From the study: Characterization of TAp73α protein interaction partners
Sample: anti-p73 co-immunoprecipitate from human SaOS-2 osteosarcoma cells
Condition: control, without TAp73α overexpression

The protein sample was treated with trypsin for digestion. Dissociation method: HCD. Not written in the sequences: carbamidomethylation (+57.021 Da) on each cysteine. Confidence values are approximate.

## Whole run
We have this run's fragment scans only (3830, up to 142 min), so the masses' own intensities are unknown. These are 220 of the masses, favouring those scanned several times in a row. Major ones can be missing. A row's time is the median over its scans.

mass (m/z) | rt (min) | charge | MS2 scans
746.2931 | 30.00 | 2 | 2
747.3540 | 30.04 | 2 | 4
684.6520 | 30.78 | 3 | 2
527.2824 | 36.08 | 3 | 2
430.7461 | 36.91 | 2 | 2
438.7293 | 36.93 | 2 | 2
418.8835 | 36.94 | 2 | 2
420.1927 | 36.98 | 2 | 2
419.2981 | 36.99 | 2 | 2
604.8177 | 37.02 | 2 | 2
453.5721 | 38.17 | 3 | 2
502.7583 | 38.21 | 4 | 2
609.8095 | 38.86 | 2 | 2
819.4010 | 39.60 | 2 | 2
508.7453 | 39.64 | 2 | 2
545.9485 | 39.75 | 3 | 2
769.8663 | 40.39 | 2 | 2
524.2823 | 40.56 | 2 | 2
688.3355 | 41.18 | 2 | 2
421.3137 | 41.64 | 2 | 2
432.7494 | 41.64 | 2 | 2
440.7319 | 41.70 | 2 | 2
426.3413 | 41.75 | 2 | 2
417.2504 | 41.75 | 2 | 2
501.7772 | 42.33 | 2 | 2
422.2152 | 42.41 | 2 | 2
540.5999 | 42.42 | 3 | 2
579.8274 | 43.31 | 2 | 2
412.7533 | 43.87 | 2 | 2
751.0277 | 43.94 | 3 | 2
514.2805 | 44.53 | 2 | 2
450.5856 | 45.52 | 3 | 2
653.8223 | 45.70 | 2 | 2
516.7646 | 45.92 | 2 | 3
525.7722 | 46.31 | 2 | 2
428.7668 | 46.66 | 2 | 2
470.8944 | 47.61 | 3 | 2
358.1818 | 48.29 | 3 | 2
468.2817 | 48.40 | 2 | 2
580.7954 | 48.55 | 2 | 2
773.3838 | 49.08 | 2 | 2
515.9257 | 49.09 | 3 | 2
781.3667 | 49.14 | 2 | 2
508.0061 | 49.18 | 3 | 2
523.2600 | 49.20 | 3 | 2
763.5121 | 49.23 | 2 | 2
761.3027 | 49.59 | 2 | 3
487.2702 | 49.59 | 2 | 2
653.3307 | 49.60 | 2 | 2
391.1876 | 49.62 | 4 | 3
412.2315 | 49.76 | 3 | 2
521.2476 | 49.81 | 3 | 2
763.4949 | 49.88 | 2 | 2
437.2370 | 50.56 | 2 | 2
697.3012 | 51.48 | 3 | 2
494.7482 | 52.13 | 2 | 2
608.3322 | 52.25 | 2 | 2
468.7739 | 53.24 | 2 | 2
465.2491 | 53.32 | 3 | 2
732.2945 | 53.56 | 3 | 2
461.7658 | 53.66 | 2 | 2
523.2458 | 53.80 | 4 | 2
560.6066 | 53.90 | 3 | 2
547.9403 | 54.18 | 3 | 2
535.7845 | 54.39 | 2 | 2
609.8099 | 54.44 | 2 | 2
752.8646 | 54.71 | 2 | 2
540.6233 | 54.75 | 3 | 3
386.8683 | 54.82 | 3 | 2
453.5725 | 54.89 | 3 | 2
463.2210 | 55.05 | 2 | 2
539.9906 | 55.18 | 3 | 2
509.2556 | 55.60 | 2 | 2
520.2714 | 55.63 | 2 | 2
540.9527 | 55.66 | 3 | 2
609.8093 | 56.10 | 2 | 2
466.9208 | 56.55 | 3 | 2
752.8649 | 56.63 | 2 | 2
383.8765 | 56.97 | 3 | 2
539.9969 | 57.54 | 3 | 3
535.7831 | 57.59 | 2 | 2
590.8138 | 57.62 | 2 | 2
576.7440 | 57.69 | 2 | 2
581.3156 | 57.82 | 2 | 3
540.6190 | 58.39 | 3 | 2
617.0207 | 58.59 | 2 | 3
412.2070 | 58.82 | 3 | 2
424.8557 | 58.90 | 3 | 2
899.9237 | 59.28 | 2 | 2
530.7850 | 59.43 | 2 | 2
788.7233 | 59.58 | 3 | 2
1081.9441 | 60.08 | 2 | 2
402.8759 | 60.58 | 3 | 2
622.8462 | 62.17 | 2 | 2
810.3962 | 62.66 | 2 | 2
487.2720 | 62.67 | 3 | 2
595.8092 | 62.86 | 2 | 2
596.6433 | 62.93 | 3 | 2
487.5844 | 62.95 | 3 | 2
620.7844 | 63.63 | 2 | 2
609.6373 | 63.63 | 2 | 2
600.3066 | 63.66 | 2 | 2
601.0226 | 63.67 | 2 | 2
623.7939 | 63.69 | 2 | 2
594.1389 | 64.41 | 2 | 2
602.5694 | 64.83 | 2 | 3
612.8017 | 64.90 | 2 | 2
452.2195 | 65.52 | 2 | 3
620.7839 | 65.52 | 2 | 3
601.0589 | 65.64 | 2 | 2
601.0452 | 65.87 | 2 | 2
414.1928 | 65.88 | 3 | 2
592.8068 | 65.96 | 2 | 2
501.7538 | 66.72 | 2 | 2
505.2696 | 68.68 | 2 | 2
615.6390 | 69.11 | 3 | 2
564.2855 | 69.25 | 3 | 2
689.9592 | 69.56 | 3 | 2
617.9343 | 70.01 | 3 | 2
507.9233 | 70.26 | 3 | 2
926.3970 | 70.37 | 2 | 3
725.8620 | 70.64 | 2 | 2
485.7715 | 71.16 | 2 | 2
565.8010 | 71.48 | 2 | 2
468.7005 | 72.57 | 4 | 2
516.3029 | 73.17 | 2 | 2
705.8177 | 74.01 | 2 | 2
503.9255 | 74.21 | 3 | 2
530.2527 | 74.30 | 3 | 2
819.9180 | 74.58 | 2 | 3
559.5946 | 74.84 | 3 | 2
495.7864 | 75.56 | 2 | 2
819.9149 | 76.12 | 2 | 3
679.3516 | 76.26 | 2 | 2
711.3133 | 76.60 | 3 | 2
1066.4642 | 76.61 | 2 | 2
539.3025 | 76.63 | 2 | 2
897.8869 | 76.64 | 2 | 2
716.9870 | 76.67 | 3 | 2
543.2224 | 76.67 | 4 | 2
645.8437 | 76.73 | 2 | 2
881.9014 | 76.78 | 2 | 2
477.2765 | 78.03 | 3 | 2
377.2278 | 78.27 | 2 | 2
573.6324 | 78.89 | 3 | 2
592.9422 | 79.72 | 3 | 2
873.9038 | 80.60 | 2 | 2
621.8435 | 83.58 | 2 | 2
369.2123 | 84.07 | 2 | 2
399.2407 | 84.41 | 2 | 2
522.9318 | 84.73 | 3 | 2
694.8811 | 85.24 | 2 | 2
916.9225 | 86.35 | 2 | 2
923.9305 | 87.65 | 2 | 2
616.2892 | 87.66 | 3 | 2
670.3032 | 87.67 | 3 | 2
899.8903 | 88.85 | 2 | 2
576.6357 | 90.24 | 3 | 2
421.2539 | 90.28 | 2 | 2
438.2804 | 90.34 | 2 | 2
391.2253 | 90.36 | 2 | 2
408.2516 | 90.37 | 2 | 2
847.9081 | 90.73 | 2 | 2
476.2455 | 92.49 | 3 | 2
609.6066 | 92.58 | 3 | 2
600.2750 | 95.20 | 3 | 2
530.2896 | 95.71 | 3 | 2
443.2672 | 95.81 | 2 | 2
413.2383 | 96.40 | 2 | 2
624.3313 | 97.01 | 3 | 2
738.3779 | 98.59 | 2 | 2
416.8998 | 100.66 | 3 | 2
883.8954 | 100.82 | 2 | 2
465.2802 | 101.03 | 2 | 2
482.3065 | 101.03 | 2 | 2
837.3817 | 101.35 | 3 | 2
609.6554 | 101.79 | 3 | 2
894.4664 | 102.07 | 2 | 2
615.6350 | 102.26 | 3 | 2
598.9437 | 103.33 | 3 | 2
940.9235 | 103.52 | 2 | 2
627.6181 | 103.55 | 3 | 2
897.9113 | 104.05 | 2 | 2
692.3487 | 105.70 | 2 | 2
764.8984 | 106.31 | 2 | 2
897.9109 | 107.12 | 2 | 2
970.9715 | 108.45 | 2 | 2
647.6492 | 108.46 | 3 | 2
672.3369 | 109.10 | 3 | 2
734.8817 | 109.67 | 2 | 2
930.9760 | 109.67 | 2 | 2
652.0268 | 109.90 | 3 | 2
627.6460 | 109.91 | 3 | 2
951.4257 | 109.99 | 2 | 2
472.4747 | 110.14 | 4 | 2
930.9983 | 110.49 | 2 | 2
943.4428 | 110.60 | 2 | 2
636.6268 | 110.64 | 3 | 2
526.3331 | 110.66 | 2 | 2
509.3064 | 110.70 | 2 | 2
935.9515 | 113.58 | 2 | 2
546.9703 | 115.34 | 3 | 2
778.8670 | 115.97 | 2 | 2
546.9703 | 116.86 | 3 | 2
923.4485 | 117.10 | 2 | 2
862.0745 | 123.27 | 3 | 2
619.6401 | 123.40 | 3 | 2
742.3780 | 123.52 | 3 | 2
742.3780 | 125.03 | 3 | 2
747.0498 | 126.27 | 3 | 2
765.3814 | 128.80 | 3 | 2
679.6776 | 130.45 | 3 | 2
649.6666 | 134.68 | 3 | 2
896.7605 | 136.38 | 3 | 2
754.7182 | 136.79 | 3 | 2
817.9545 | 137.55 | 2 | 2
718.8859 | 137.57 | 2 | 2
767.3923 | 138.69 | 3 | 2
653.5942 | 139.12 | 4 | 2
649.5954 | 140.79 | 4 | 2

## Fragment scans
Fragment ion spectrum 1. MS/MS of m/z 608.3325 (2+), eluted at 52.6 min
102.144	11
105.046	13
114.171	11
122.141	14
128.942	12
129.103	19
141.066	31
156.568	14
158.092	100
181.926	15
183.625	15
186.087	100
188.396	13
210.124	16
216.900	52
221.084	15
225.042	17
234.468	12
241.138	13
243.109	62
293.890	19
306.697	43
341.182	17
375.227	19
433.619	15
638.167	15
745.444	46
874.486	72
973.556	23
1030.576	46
Peptide: NAGVEGSLIVEK
Match confidence: highly likely, 90%
Alternative assignments: none
Source protein: 60 kDa heat shock protein, mitochondrial (HSPD1, P10809)
Peak assignments:
* 186.09 = b2+
* 158.09 = a2+
* 874.49 = y8+
* 243.11 = b3+
* 745.44 = y7+
* 1030.58 = y10+
* 973.56 = y9+
* 129.10 = y1-H2O+
* 375.23 = y3+

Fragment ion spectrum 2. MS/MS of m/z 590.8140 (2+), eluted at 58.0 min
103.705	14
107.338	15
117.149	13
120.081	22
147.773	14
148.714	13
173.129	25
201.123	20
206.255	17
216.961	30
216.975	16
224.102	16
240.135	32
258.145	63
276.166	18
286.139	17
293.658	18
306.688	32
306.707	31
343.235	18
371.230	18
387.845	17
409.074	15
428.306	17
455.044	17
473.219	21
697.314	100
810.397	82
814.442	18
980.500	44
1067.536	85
Peptide: ISGLIYEETR
Match confidence: almost certain, 99%
Alternative assignments: none
Source protein: Histone H4 (H4C1, P62805)
Peak assignments:
* 697.31 = y5+
* 1067.54 = y9+
* 810.40 = y6+
* 258.15 = b3+
* 980.50 = y8+
* 240.14 = b3-H2O+
* 173.13 = a2+
* 201.12 = b2+
* 276.17 = y2+
* 343.24 = a4+
* 371.23 = b4+

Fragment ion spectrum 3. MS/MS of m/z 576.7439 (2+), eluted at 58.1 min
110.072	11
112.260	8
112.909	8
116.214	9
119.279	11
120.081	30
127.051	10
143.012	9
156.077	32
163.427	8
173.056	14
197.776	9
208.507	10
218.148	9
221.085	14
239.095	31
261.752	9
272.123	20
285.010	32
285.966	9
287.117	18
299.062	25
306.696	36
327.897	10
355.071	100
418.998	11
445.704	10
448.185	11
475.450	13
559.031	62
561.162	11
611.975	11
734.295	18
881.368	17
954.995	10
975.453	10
Peptide: GDVFTCSVMH
Match confidence: almost certain, 99%
Alternative assignments: none
Peak assignments:
* 156.08 = y1+
* 120.08 = immonium F
* 272.12 = b3+
* 734.30 = y6+
* 287.12 = y2+
* 881.37 = y7+
* 173.06 = b2+
* 448.19 = int TCSV
* 110.07 = immonium H

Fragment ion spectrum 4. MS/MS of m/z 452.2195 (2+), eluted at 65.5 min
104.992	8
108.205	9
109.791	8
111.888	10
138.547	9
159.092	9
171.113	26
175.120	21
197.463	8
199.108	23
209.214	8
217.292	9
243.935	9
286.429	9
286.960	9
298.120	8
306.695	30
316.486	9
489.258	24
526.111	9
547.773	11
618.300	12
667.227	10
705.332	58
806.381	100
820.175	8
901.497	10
Peptide: PTSEWQR
Match confidence: almost certain, 99%
Alternative assignments: none
Peak assignments:
* 806.38 = y6+
* 705.33 = y5+
* 171.11 = a2+
* 489.26 = y3+
* 199.11 = b2+
* 175.12 = y1+
* 618.30 = y4+
* 159.09 = immonium W

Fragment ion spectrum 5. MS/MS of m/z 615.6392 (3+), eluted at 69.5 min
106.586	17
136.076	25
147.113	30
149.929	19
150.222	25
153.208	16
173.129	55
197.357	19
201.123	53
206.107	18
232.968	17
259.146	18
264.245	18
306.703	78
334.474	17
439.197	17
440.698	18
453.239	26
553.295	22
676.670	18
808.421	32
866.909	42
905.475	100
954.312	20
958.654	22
Peptide: LSLEGDHSTPPSAYGSVK
Match confidence: highly likely, 90%
Alternative assignments: none
Source protein: Annexin A2 (ANXA2, P07355) (or a close relative)
Peak assignments:
* 905.48 = y9+
* 173.13 = a2+
* 201.12 = b2+
* 808.42 = y8+
* 147.11 = y1+
* 453.24 = y9++
* 136.08 = immonium Y
* 553.30 = y5+

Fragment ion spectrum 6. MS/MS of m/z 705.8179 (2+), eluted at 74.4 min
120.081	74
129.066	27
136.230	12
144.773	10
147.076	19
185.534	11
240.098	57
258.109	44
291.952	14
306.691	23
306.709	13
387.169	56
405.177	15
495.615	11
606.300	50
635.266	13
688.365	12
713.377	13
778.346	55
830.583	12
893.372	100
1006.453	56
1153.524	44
Peptide: EQFLDGDGWTSR
Match confidence: highly likely, 90%
Alternative assignments: none
Source protein: Calreticulin (CALR, P27797)
Peak assignments:
* 893.37 = y8+
* 120.08 = immonium F
* 240.10 = b2-H2O+
* 387.17 = b3-H2O+
* 1006.45 = y9+
* 778.35 = y7+
* 606.30 = y5+
* 258.11 = b2+
* 1153.52 = y10+
* 405.18 = b3+

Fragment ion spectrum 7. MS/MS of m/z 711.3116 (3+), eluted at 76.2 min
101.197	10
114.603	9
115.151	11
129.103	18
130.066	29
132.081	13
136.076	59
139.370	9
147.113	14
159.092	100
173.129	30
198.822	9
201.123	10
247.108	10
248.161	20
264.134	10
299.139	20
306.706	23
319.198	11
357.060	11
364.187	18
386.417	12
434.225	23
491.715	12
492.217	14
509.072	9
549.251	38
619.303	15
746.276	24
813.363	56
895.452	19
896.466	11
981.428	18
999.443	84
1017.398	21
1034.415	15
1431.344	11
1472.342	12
Peptide: QYANDNGVDGVWTYDDATK
Match confidence: highly likely, 90%
Alternative assignments: none
Source protein: Immunoglobulin G-binding protein G (spg, P06654, Streptococcus sp.), a common contaminant
Peak assignments:
* 159.09 = immonium W
* 999.44 = y8+
* 136.08 = immonium Y
* 813.36 = y7+
* 549.25 = y5+
* 746.28 = b7-NH3+
* 434.23 = y4+
* 1017.40 = b10-NH3+
* 248.16 = y2+
* 981.43 = y8-H2O+
* 129.10 = y1-H2O+
* 1034.42 = b10+
* 492.22 = y8-NH3++ iso1
* 147.11 = y1+
* 491.72 = y8-NH3++
* 319.20 = y3+
* 264.13 = a2+

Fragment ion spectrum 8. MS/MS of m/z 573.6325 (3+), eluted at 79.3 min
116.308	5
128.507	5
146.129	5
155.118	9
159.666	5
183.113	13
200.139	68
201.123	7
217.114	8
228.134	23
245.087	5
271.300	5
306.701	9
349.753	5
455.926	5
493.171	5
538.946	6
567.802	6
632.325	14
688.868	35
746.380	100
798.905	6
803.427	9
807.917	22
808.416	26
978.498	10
Peptide: NLDIERPTYTNLNR
Match confidence: highly likely, 90%
Alternative assignments: none
Source protein: Tubulin alpha-1B chain (TUBA1B, P68363) (or a close relative)
Peak assignments:
* 746.38 = y12++
* 200.14 = a2+
* 688.87 = y11++
* 228.13 = b2+
* 632.33 = y10++
* 978.50 = y8+
* 567.80 = y9++

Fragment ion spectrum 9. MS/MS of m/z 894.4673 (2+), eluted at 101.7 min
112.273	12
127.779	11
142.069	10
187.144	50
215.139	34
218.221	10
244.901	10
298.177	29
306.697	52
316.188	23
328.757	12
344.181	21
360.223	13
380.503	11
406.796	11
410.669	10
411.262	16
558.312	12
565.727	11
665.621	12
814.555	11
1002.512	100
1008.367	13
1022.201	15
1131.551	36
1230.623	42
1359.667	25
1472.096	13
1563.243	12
Peptide: TITLEVEPSDTIENVK
Match confidence: highly likely, 90%
Alternative assignments: none
Source protein: Ubiquitin-ribosomal protein eL40 fusion protein (UBA52, P62987) (or a close relative)
Peak assignments:
* 1002.51 = y9+
* 187.14 = a2+
* 1230.62 = y11+
* 1131.55 = y10+
* 215.14 = b2+
* 298.18 = b3-H2O+
* 1359.67 = y12+
* 316.19 = b3+
* 344.18 = int TLE
* 411.26 = b4-H2O+
* 360.22 = y3+
* 558.31 = b5+

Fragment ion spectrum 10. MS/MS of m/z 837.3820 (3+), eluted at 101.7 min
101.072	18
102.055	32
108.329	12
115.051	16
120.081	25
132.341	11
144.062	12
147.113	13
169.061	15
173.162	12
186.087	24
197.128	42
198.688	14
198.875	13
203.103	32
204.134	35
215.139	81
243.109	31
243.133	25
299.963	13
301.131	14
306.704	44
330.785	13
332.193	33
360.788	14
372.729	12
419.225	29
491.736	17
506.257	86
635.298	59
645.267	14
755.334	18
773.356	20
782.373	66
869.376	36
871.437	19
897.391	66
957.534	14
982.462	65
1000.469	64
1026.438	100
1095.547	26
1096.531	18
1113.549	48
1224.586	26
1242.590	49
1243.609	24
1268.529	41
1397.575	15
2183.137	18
Peptide: EIETYHNLLEGGQEDFESSGAGK
Match confidence: almost certain, 99%
Alternative assignments: none
Source protein: Keratin, type I cytoskeletal 9 (KRT9, P35527) (or a close relative), a common contaminant
Peak assignments:
* 1026.44 = y10+
* 506.26 = y6+
* 215.14 = a2+
* 782.37 = y8+
* 897.39 = y9+
* 982.46 = b8-H2O+
* 1000.47 = b8+
* 635.30 = y7+
* 1242.59 = b10+
* 1113.55 = b9+
* 1268.53 = y13+
* 869.38 = b7-H2O+
* 204.13 = y2+
* 332.19 = y4+
* 102.06 = a1+
* 243.11 = int GGQ
* 419.23 = y5+
* 1095.55 = b9-H2O+
* 1224.59 = b10-H2O+
* 120.08 = immonium F
* 243.13 = b2+
* 186.09 = int GQ
* 773.36 = b6+
* 1096.53 = b9-NH3+
* 101.07 = immonium Q
* 755.33 = b6-H2O+
* 491.74 = b8-H2O++
* 115.05 = int GG
* 1397.58 = y14+
* 301.13 = int YH
* 147.11 = y1+

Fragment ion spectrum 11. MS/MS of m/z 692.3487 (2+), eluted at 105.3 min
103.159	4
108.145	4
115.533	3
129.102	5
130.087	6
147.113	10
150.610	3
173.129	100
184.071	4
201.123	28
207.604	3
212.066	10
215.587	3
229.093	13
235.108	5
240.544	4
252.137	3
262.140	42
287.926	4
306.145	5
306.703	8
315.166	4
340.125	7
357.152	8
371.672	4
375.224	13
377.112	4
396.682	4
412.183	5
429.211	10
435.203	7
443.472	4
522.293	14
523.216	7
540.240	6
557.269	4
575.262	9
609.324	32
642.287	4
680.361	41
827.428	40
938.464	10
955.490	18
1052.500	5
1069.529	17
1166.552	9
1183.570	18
Peptide: SLNNQFASFIDK
Match confidence: almost certain, 99%
Alternative assignments: none
Source protein: Keratin, type II cytoskeletal 1 (KRT1, P04264) (or a close relative), a common contaminant
Peak assignments:
* 173.13 = a2+
* 262.14 = y2+
* 680.36 = y6+
* 827.43 = y7+
* 609.32 = y5+
* 201.12 = b2+
* 1183.57 = y10+
* 955.49 = y8+
* 1069.53 = y9+
* 522.29 = y4+
* 375.22 = y3+
* 229.09 = int NN
* 147.11 = y1+
* 429.21 = b4+
* 938.46 = y8-NH3+
* 1166.55 = y10-NH3+
* 357.15 = int NNQ
* 130.09 = y1-NH3+
* 540.24 = b5-NH3+
* 129.10 = y1-H2O+
* 1052.50 = y9-NH3+
* 306.15 = int FAS
* 235.11 = int SF
* 412.18 = b4-NH3+
* 315.17 = b3+
* 557.27 = b5+

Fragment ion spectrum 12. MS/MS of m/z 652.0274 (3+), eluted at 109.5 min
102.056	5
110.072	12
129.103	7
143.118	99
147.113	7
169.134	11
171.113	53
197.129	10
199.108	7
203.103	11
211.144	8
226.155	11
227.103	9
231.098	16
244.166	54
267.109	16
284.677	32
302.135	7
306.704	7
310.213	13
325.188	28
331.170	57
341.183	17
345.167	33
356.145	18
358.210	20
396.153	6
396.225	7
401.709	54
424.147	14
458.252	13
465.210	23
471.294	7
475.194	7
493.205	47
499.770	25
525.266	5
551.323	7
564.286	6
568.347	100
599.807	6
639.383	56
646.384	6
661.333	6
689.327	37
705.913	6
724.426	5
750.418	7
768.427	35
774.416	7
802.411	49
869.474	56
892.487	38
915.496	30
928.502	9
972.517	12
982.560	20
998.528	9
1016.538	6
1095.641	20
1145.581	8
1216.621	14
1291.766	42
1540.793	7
Peptide: VAPEEHPVLLTEAPLNPK
Match confidence: almost certain, 99%
Alternative assignments: none
Source protein: Actin, cytoplasmic 2 (ACTG1, P63261) (or a close relative)
Peak assignments:
* 568.35 = y5+
* 143.12 = a2+
* 639.38 = y6+
* 869.47 = y8+
* 244.17 = y2+
* 171.11 = b2+
* 493.21 = int PEEH
* 1291.77 = y12+
* 892.49 = y16++
* 689.33 = int PEEHPV
* 768.43 = y7+
* 284.68 = y5++
* 325.19 = int PLN
* 358.21 = y3+
* 982.56 = y9+
* 1095.64 = y10+
* 356.15 = int PEE
* 341.18 = y3-NH3+
* 231.10 = int TE
* 267.11 = int EH
* 310.21 = int PVL
* 110.07 = immonium H
* 972.52 = b9+
* 203.10 = int TE-CO
* 169.13 = int PV-CO
* 226.16 = y2-H2O+
* 197.13 = int PV
* 227.10 = int PE
* 211.14 = int PL
* 302.14 = int TEA
* 199.11 = int PE-CO
* 471.29 = y4+
* 396.23 = int APLN
* 129.10 = y1-H2O+
* 551.32 = y5-NH3+
* 147.11 = y1+
* 750.42 = y7-H2O+
* 396.15 = int EEH
* 646.38 = y12++
* 705.91 = y13-H2O++
* 102.06 = immonium E

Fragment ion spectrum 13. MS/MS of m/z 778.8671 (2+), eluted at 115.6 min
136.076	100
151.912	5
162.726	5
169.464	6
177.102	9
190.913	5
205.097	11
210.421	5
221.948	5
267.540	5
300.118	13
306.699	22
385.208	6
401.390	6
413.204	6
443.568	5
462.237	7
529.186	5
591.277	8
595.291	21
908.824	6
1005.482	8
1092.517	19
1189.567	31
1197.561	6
Peptide: GFYPSDISVEWEK
Match confidence: almost certain, 99%
Alternative assignments: none
Peak assignments:
* 136.08 = immonium Y
* 1189.57 = y10+
* 595.29 = y10++
* 1092.52 = y9+
* 300.12 = int PSD
* 205.10 = b2+
* 177.10 = a2+
* 591.28 = y4+
* 1005.48 = y8+
* 462.24 = y3+
* 413.20 = int PSDI

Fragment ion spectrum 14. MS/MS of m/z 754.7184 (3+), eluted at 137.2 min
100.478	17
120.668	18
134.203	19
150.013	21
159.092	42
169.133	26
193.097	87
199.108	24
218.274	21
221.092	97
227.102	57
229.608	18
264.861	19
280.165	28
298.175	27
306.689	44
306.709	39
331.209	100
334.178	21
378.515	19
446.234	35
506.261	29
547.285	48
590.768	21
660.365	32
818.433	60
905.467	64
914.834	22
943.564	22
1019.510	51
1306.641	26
Peptide: GYLPEPVTVTWNSGTLTN[+0.9840]GVR
Match confidence: almost certain, 99%
Alternative assignments: none
Peak assignments:
* 331.21 = y3+
* 221.09 = b2+
* 193.10 = a2+
* 905.47 = y9+
* 818.43 = y8+
* 227.10 = int PE
* 1019.51 = y10+
* 547.29 = y5+
* 159.09 = immonium W
* 446.23 = y4+
* 660.37 = y6+
* 280.17 = int PVT-H2O
* 298.18 = int PVT
* 1306.64 = y12+
* 199.11 = int PE-CO
* 334.18 = b3+

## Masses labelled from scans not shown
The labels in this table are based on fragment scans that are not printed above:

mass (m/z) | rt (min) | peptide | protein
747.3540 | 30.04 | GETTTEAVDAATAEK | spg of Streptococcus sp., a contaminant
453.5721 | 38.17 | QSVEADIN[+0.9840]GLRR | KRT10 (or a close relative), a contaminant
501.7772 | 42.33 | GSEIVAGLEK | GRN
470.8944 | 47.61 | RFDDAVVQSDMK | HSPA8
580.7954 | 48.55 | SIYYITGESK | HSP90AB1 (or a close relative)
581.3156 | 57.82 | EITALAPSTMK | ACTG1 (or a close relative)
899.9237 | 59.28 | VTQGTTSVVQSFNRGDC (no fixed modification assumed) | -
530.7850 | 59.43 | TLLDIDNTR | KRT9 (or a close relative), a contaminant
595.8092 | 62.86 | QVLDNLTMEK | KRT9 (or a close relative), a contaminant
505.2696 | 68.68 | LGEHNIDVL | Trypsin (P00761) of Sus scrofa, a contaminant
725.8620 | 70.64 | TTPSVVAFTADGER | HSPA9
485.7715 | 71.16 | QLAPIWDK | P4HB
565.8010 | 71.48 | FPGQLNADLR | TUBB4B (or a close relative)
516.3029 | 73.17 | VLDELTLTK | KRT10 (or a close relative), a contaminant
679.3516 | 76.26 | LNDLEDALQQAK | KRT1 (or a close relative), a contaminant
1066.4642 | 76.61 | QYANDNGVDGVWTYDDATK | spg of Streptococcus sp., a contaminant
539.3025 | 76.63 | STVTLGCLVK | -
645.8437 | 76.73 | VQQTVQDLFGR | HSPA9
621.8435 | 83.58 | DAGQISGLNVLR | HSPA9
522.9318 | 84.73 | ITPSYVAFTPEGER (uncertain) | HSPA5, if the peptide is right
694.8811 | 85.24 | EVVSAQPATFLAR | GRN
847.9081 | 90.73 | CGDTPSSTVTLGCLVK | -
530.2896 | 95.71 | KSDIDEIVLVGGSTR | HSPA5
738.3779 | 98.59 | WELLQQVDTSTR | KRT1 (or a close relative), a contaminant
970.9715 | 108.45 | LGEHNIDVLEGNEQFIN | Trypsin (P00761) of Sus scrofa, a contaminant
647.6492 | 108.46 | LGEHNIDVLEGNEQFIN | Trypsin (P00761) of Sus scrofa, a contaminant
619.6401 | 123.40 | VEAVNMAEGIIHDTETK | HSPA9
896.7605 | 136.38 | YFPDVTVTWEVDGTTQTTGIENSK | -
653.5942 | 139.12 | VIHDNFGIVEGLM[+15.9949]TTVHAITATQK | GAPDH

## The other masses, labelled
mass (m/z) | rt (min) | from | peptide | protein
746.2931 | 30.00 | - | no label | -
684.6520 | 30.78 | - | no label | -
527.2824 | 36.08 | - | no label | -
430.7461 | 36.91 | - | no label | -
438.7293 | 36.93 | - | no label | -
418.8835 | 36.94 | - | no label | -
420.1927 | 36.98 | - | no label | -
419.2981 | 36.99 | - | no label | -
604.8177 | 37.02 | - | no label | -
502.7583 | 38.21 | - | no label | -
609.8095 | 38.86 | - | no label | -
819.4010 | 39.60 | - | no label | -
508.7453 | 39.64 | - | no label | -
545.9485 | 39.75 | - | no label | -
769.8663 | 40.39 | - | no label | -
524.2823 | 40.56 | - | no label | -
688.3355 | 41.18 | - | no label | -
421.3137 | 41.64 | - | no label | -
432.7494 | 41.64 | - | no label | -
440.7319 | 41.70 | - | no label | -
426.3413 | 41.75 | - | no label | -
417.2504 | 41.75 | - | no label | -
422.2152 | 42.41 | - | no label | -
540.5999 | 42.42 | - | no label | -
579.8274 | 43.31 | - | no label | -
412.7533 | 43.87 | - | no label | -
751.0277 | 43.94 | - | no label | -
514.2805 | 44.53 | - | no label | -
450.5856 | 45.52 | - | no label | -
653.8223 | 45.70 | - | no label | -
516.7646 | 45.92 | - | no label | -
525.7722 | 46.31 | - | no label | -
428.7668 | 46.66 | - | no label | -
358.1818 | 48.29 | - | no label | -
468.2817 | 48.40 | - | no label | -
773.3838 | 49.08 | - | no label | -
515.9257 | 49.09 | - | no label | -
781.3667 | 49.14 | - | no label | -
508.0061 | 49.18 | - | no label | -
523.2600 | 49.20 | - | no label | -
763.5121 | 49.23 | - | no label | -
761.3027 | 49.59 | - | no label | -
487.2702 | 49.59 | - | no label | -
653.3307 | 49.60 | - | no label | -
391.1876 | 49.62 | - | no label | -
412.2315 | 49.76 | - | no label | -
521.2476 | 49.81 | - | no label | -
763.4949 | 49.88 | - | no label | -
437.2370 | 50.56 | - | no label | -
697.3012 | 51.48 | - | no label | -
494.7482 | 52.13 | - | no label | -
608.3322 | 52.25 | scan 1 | NAGVEGSLIVEK | HSPD1
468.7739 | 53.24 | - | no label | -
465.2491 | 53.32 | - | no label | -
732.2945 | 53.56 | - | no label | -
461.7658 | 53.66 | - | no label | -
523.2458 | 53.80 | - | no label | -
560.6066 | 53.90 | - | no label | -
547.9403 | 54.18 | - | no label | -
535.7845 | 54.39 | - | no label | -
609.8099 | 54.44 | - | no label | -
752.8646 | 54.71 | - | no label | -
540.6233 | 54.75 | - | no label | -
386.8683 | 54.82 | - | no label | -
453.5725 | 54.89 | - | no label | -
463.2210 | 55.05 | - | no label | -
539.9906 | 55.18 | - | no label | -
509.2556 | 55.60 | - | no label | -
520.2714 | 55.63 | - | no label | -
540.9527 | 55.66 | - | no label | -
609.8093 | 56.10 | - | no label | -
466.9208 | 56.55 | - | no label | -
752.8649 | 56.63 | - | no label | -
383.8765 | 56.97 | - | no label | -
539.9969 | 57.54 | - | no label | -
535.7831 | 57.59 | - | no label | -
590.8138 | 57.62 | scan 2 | ISGLIYEETR | H4C1
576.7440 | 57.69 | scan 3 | GDVFTCSVMH | -
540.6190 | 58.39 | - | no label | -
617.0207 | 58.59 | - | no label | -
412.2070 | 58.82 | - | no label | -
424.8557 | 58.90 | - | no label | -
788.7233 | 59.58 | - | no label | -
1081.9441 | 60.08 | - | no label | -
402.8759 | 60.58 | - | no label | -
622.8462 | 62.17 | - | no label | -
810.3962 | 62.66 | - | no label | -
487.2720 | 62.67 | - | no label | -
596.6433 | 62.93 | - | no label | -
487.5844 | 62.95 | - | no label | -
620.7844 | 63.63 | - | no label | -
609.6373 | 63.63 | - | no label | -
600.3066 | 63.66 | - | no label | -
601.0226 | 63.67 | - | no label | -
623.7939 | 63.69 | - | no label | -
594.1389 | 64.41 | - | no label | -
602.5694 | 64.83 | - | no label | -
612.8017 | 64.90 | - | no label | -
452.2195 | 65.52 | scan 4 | PTSEWQR | -
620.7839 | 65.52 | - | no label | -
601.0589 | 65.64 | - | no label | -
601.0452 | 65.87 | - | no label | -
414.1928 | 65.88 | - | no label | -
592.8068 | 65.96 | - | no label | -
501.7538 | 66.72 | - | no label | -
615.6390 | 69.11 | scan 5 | LSLEGDHSTPPSAYGSVK | ANXA2 (or a close relative)
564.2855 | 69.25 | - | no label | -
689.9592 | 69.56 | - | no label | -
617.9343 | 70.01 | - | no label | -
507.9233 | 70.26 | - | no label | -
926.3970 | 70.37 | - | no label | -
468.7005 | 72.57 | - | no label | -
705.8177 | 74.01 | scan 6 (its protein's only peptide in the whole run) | EQFLDGDGWTSR | CALR (rests on one peptide)
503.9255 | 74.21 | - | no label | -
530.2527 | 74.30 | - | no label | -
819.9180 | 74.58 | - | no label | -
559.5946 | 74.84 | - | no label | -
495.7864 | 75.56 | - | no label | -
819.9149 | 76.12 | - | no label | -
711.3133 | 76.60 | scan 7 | QYANDNGVDGVWTYDDATK | spg of Streptococcus sp., a contaminant
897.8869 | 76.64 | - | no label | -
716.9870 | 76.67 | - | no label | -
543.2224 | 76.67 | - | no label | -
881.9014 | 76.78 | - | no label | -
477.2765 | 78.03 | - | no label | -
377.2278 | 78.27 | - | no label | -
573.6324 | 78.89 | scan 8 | NLDIERPTYTNLNR | TUBA1B (or a close relative)
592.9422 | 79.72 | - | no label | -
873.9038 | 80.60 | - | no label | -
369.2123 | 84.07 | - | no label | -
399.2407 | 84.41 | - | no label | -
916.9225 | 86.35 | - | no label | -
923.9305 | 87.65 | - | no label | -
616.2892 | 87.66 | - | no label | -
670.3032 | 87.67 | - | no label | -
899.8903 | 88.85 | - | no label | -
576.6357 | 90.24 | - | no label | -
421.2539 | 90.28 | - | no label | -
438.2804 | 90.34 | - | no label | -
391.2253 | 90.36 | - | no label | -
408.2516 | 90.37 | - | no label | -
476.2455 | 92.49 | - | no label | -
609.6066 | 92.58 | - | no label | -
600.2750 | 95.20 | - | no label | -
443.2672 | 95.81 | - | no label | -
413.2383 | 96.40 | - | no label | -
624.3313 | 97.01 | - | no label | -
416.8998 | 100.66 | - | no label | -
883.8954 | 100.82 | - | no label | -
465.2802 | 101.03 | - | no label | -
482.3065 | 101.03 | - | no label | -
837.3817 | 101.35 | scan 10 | EIETYHNLLEGGQEDFESSGAGK | KRT9 (or a close relative), a contaminant
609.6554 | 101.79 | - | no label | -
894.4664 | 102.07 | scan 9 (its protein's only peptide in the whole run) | TITLEVEPSDTIENVK | UBA52 (or a close relative) (rests on one peptide)
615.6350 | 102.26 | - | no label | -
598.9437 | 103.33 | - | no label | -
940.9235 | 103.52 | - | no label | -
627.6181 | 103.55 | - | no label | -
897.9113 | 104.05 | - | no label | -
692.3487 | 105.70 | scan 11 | SLNNQFASFIDK | KRT1 (or a close relative), a contaminant
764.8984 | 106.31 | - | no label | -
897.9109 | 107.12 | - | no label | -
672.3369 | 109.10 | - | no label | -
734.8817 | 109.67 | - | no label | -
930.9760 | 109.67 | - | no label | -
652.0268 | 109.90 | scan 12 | VAPEEHPVLLTEAPLNPK | ACTG1 (or a close relative)
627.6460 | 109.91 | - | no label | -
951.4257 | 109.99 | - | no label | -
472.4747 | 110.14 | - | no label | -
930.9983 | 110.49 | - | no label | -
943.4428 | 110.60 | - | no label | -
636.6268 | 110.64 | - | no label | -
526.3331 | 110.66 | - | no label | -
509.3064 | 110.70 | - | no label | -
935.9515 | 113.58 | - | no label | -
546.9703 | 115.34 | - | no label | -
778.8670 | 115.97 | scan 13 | GFYPSDISVEWEK | -
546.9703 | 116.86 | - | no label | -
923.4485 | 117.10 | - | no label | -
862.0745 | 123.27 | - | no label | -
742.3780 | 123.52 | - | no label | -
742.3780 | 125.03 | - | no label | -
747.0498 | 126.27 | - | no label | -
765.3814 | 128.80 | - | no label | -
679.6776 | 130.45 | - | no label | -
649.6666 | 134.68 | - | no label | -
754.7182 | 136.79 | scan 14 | GYLPEPVTVTWNSGTLTN[+0.9840]GVR | -
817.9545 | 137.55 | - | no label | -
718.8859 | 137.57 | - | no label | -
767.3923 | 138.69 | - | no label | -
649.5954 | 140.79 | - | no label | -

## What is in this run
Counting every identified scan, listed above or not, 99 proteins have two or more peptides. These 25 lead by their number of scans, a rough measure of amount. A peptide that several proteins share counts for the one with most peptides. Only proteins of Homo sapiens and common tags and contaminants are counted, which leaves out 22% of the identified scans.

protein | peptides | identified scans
Trypsin (P00761, Sus scrofa), a common contaminant | 10 | 39
Immunoglobulin G-binding protein G (spg, P06654, Streptococcus sp.), a common contaminant | 14 | 36
Keratin, type II cytoskeletal 1 (KRT1, P04264), a common contaminant | 14 | 28
Endoplasmic reticulum chaperone BiP (HSPA5, P11021) | 14 | 26
Actin, cytoplasmic 2 (ACTG1, P63261) | 9 | 20
Filamin-A (FLNA, P21333) | 18 | 19
Stress-70 protein, mitochondrial (HSPA9, P38646) | 13 | 18
Keratin, type I cytoskeletal 10 (KRT10, P13645), a common contaminant | 9 | 16
Keratin, type I cytoskeletal 9 (KRT9, P35527), a common contaminant | 8 | 13
Heat shock cognate 71 kDa protein (HSPA8, P11142) | 9 | 12
Neuroblast differentiation-associated protein AHNAK (AHNAK, Q09666) | 10 | 11
Prelamin-A/C (LMNA, P02545) | 10 | 11
Keratin, type II cytoskeletal 2 epidermal (KRT2, P35908), a common contaminant | 9 | 11
Heat shock protein HSP 90-beta (HSP90AB1, P08238) | 9 | 10
Protein disulfide-isomerase (P4HB, P07237) | 7 | 9
Progranulin (GRN, P28799) | 6 | 9
Vimentin (VIM, P08670) | 8 | 8
Nucleolin (NCL, P19338) | 7 | 7
Annexin A2 (ANXA2, P07355) | 6 | 7
Glyceraldehyde-3-phosphate dehydrogenase (GAPDH, P04406) | 5 | 7
Tubulin alpha-1B chain (TUBA1B, P68363) (or a close relative) | 4 | 7
Endoplasmin (HSP90B1, P14625) | 6 | 6
Keratin, type I cytoskeletal 14 (KRT14, P02533), a common contaminant | 6 | 6
Alpha-enolase (ENO1, P06733) | 5 | 6
ADP/ATP translocase 2 (SLC25A5, P05141) | 5 | 5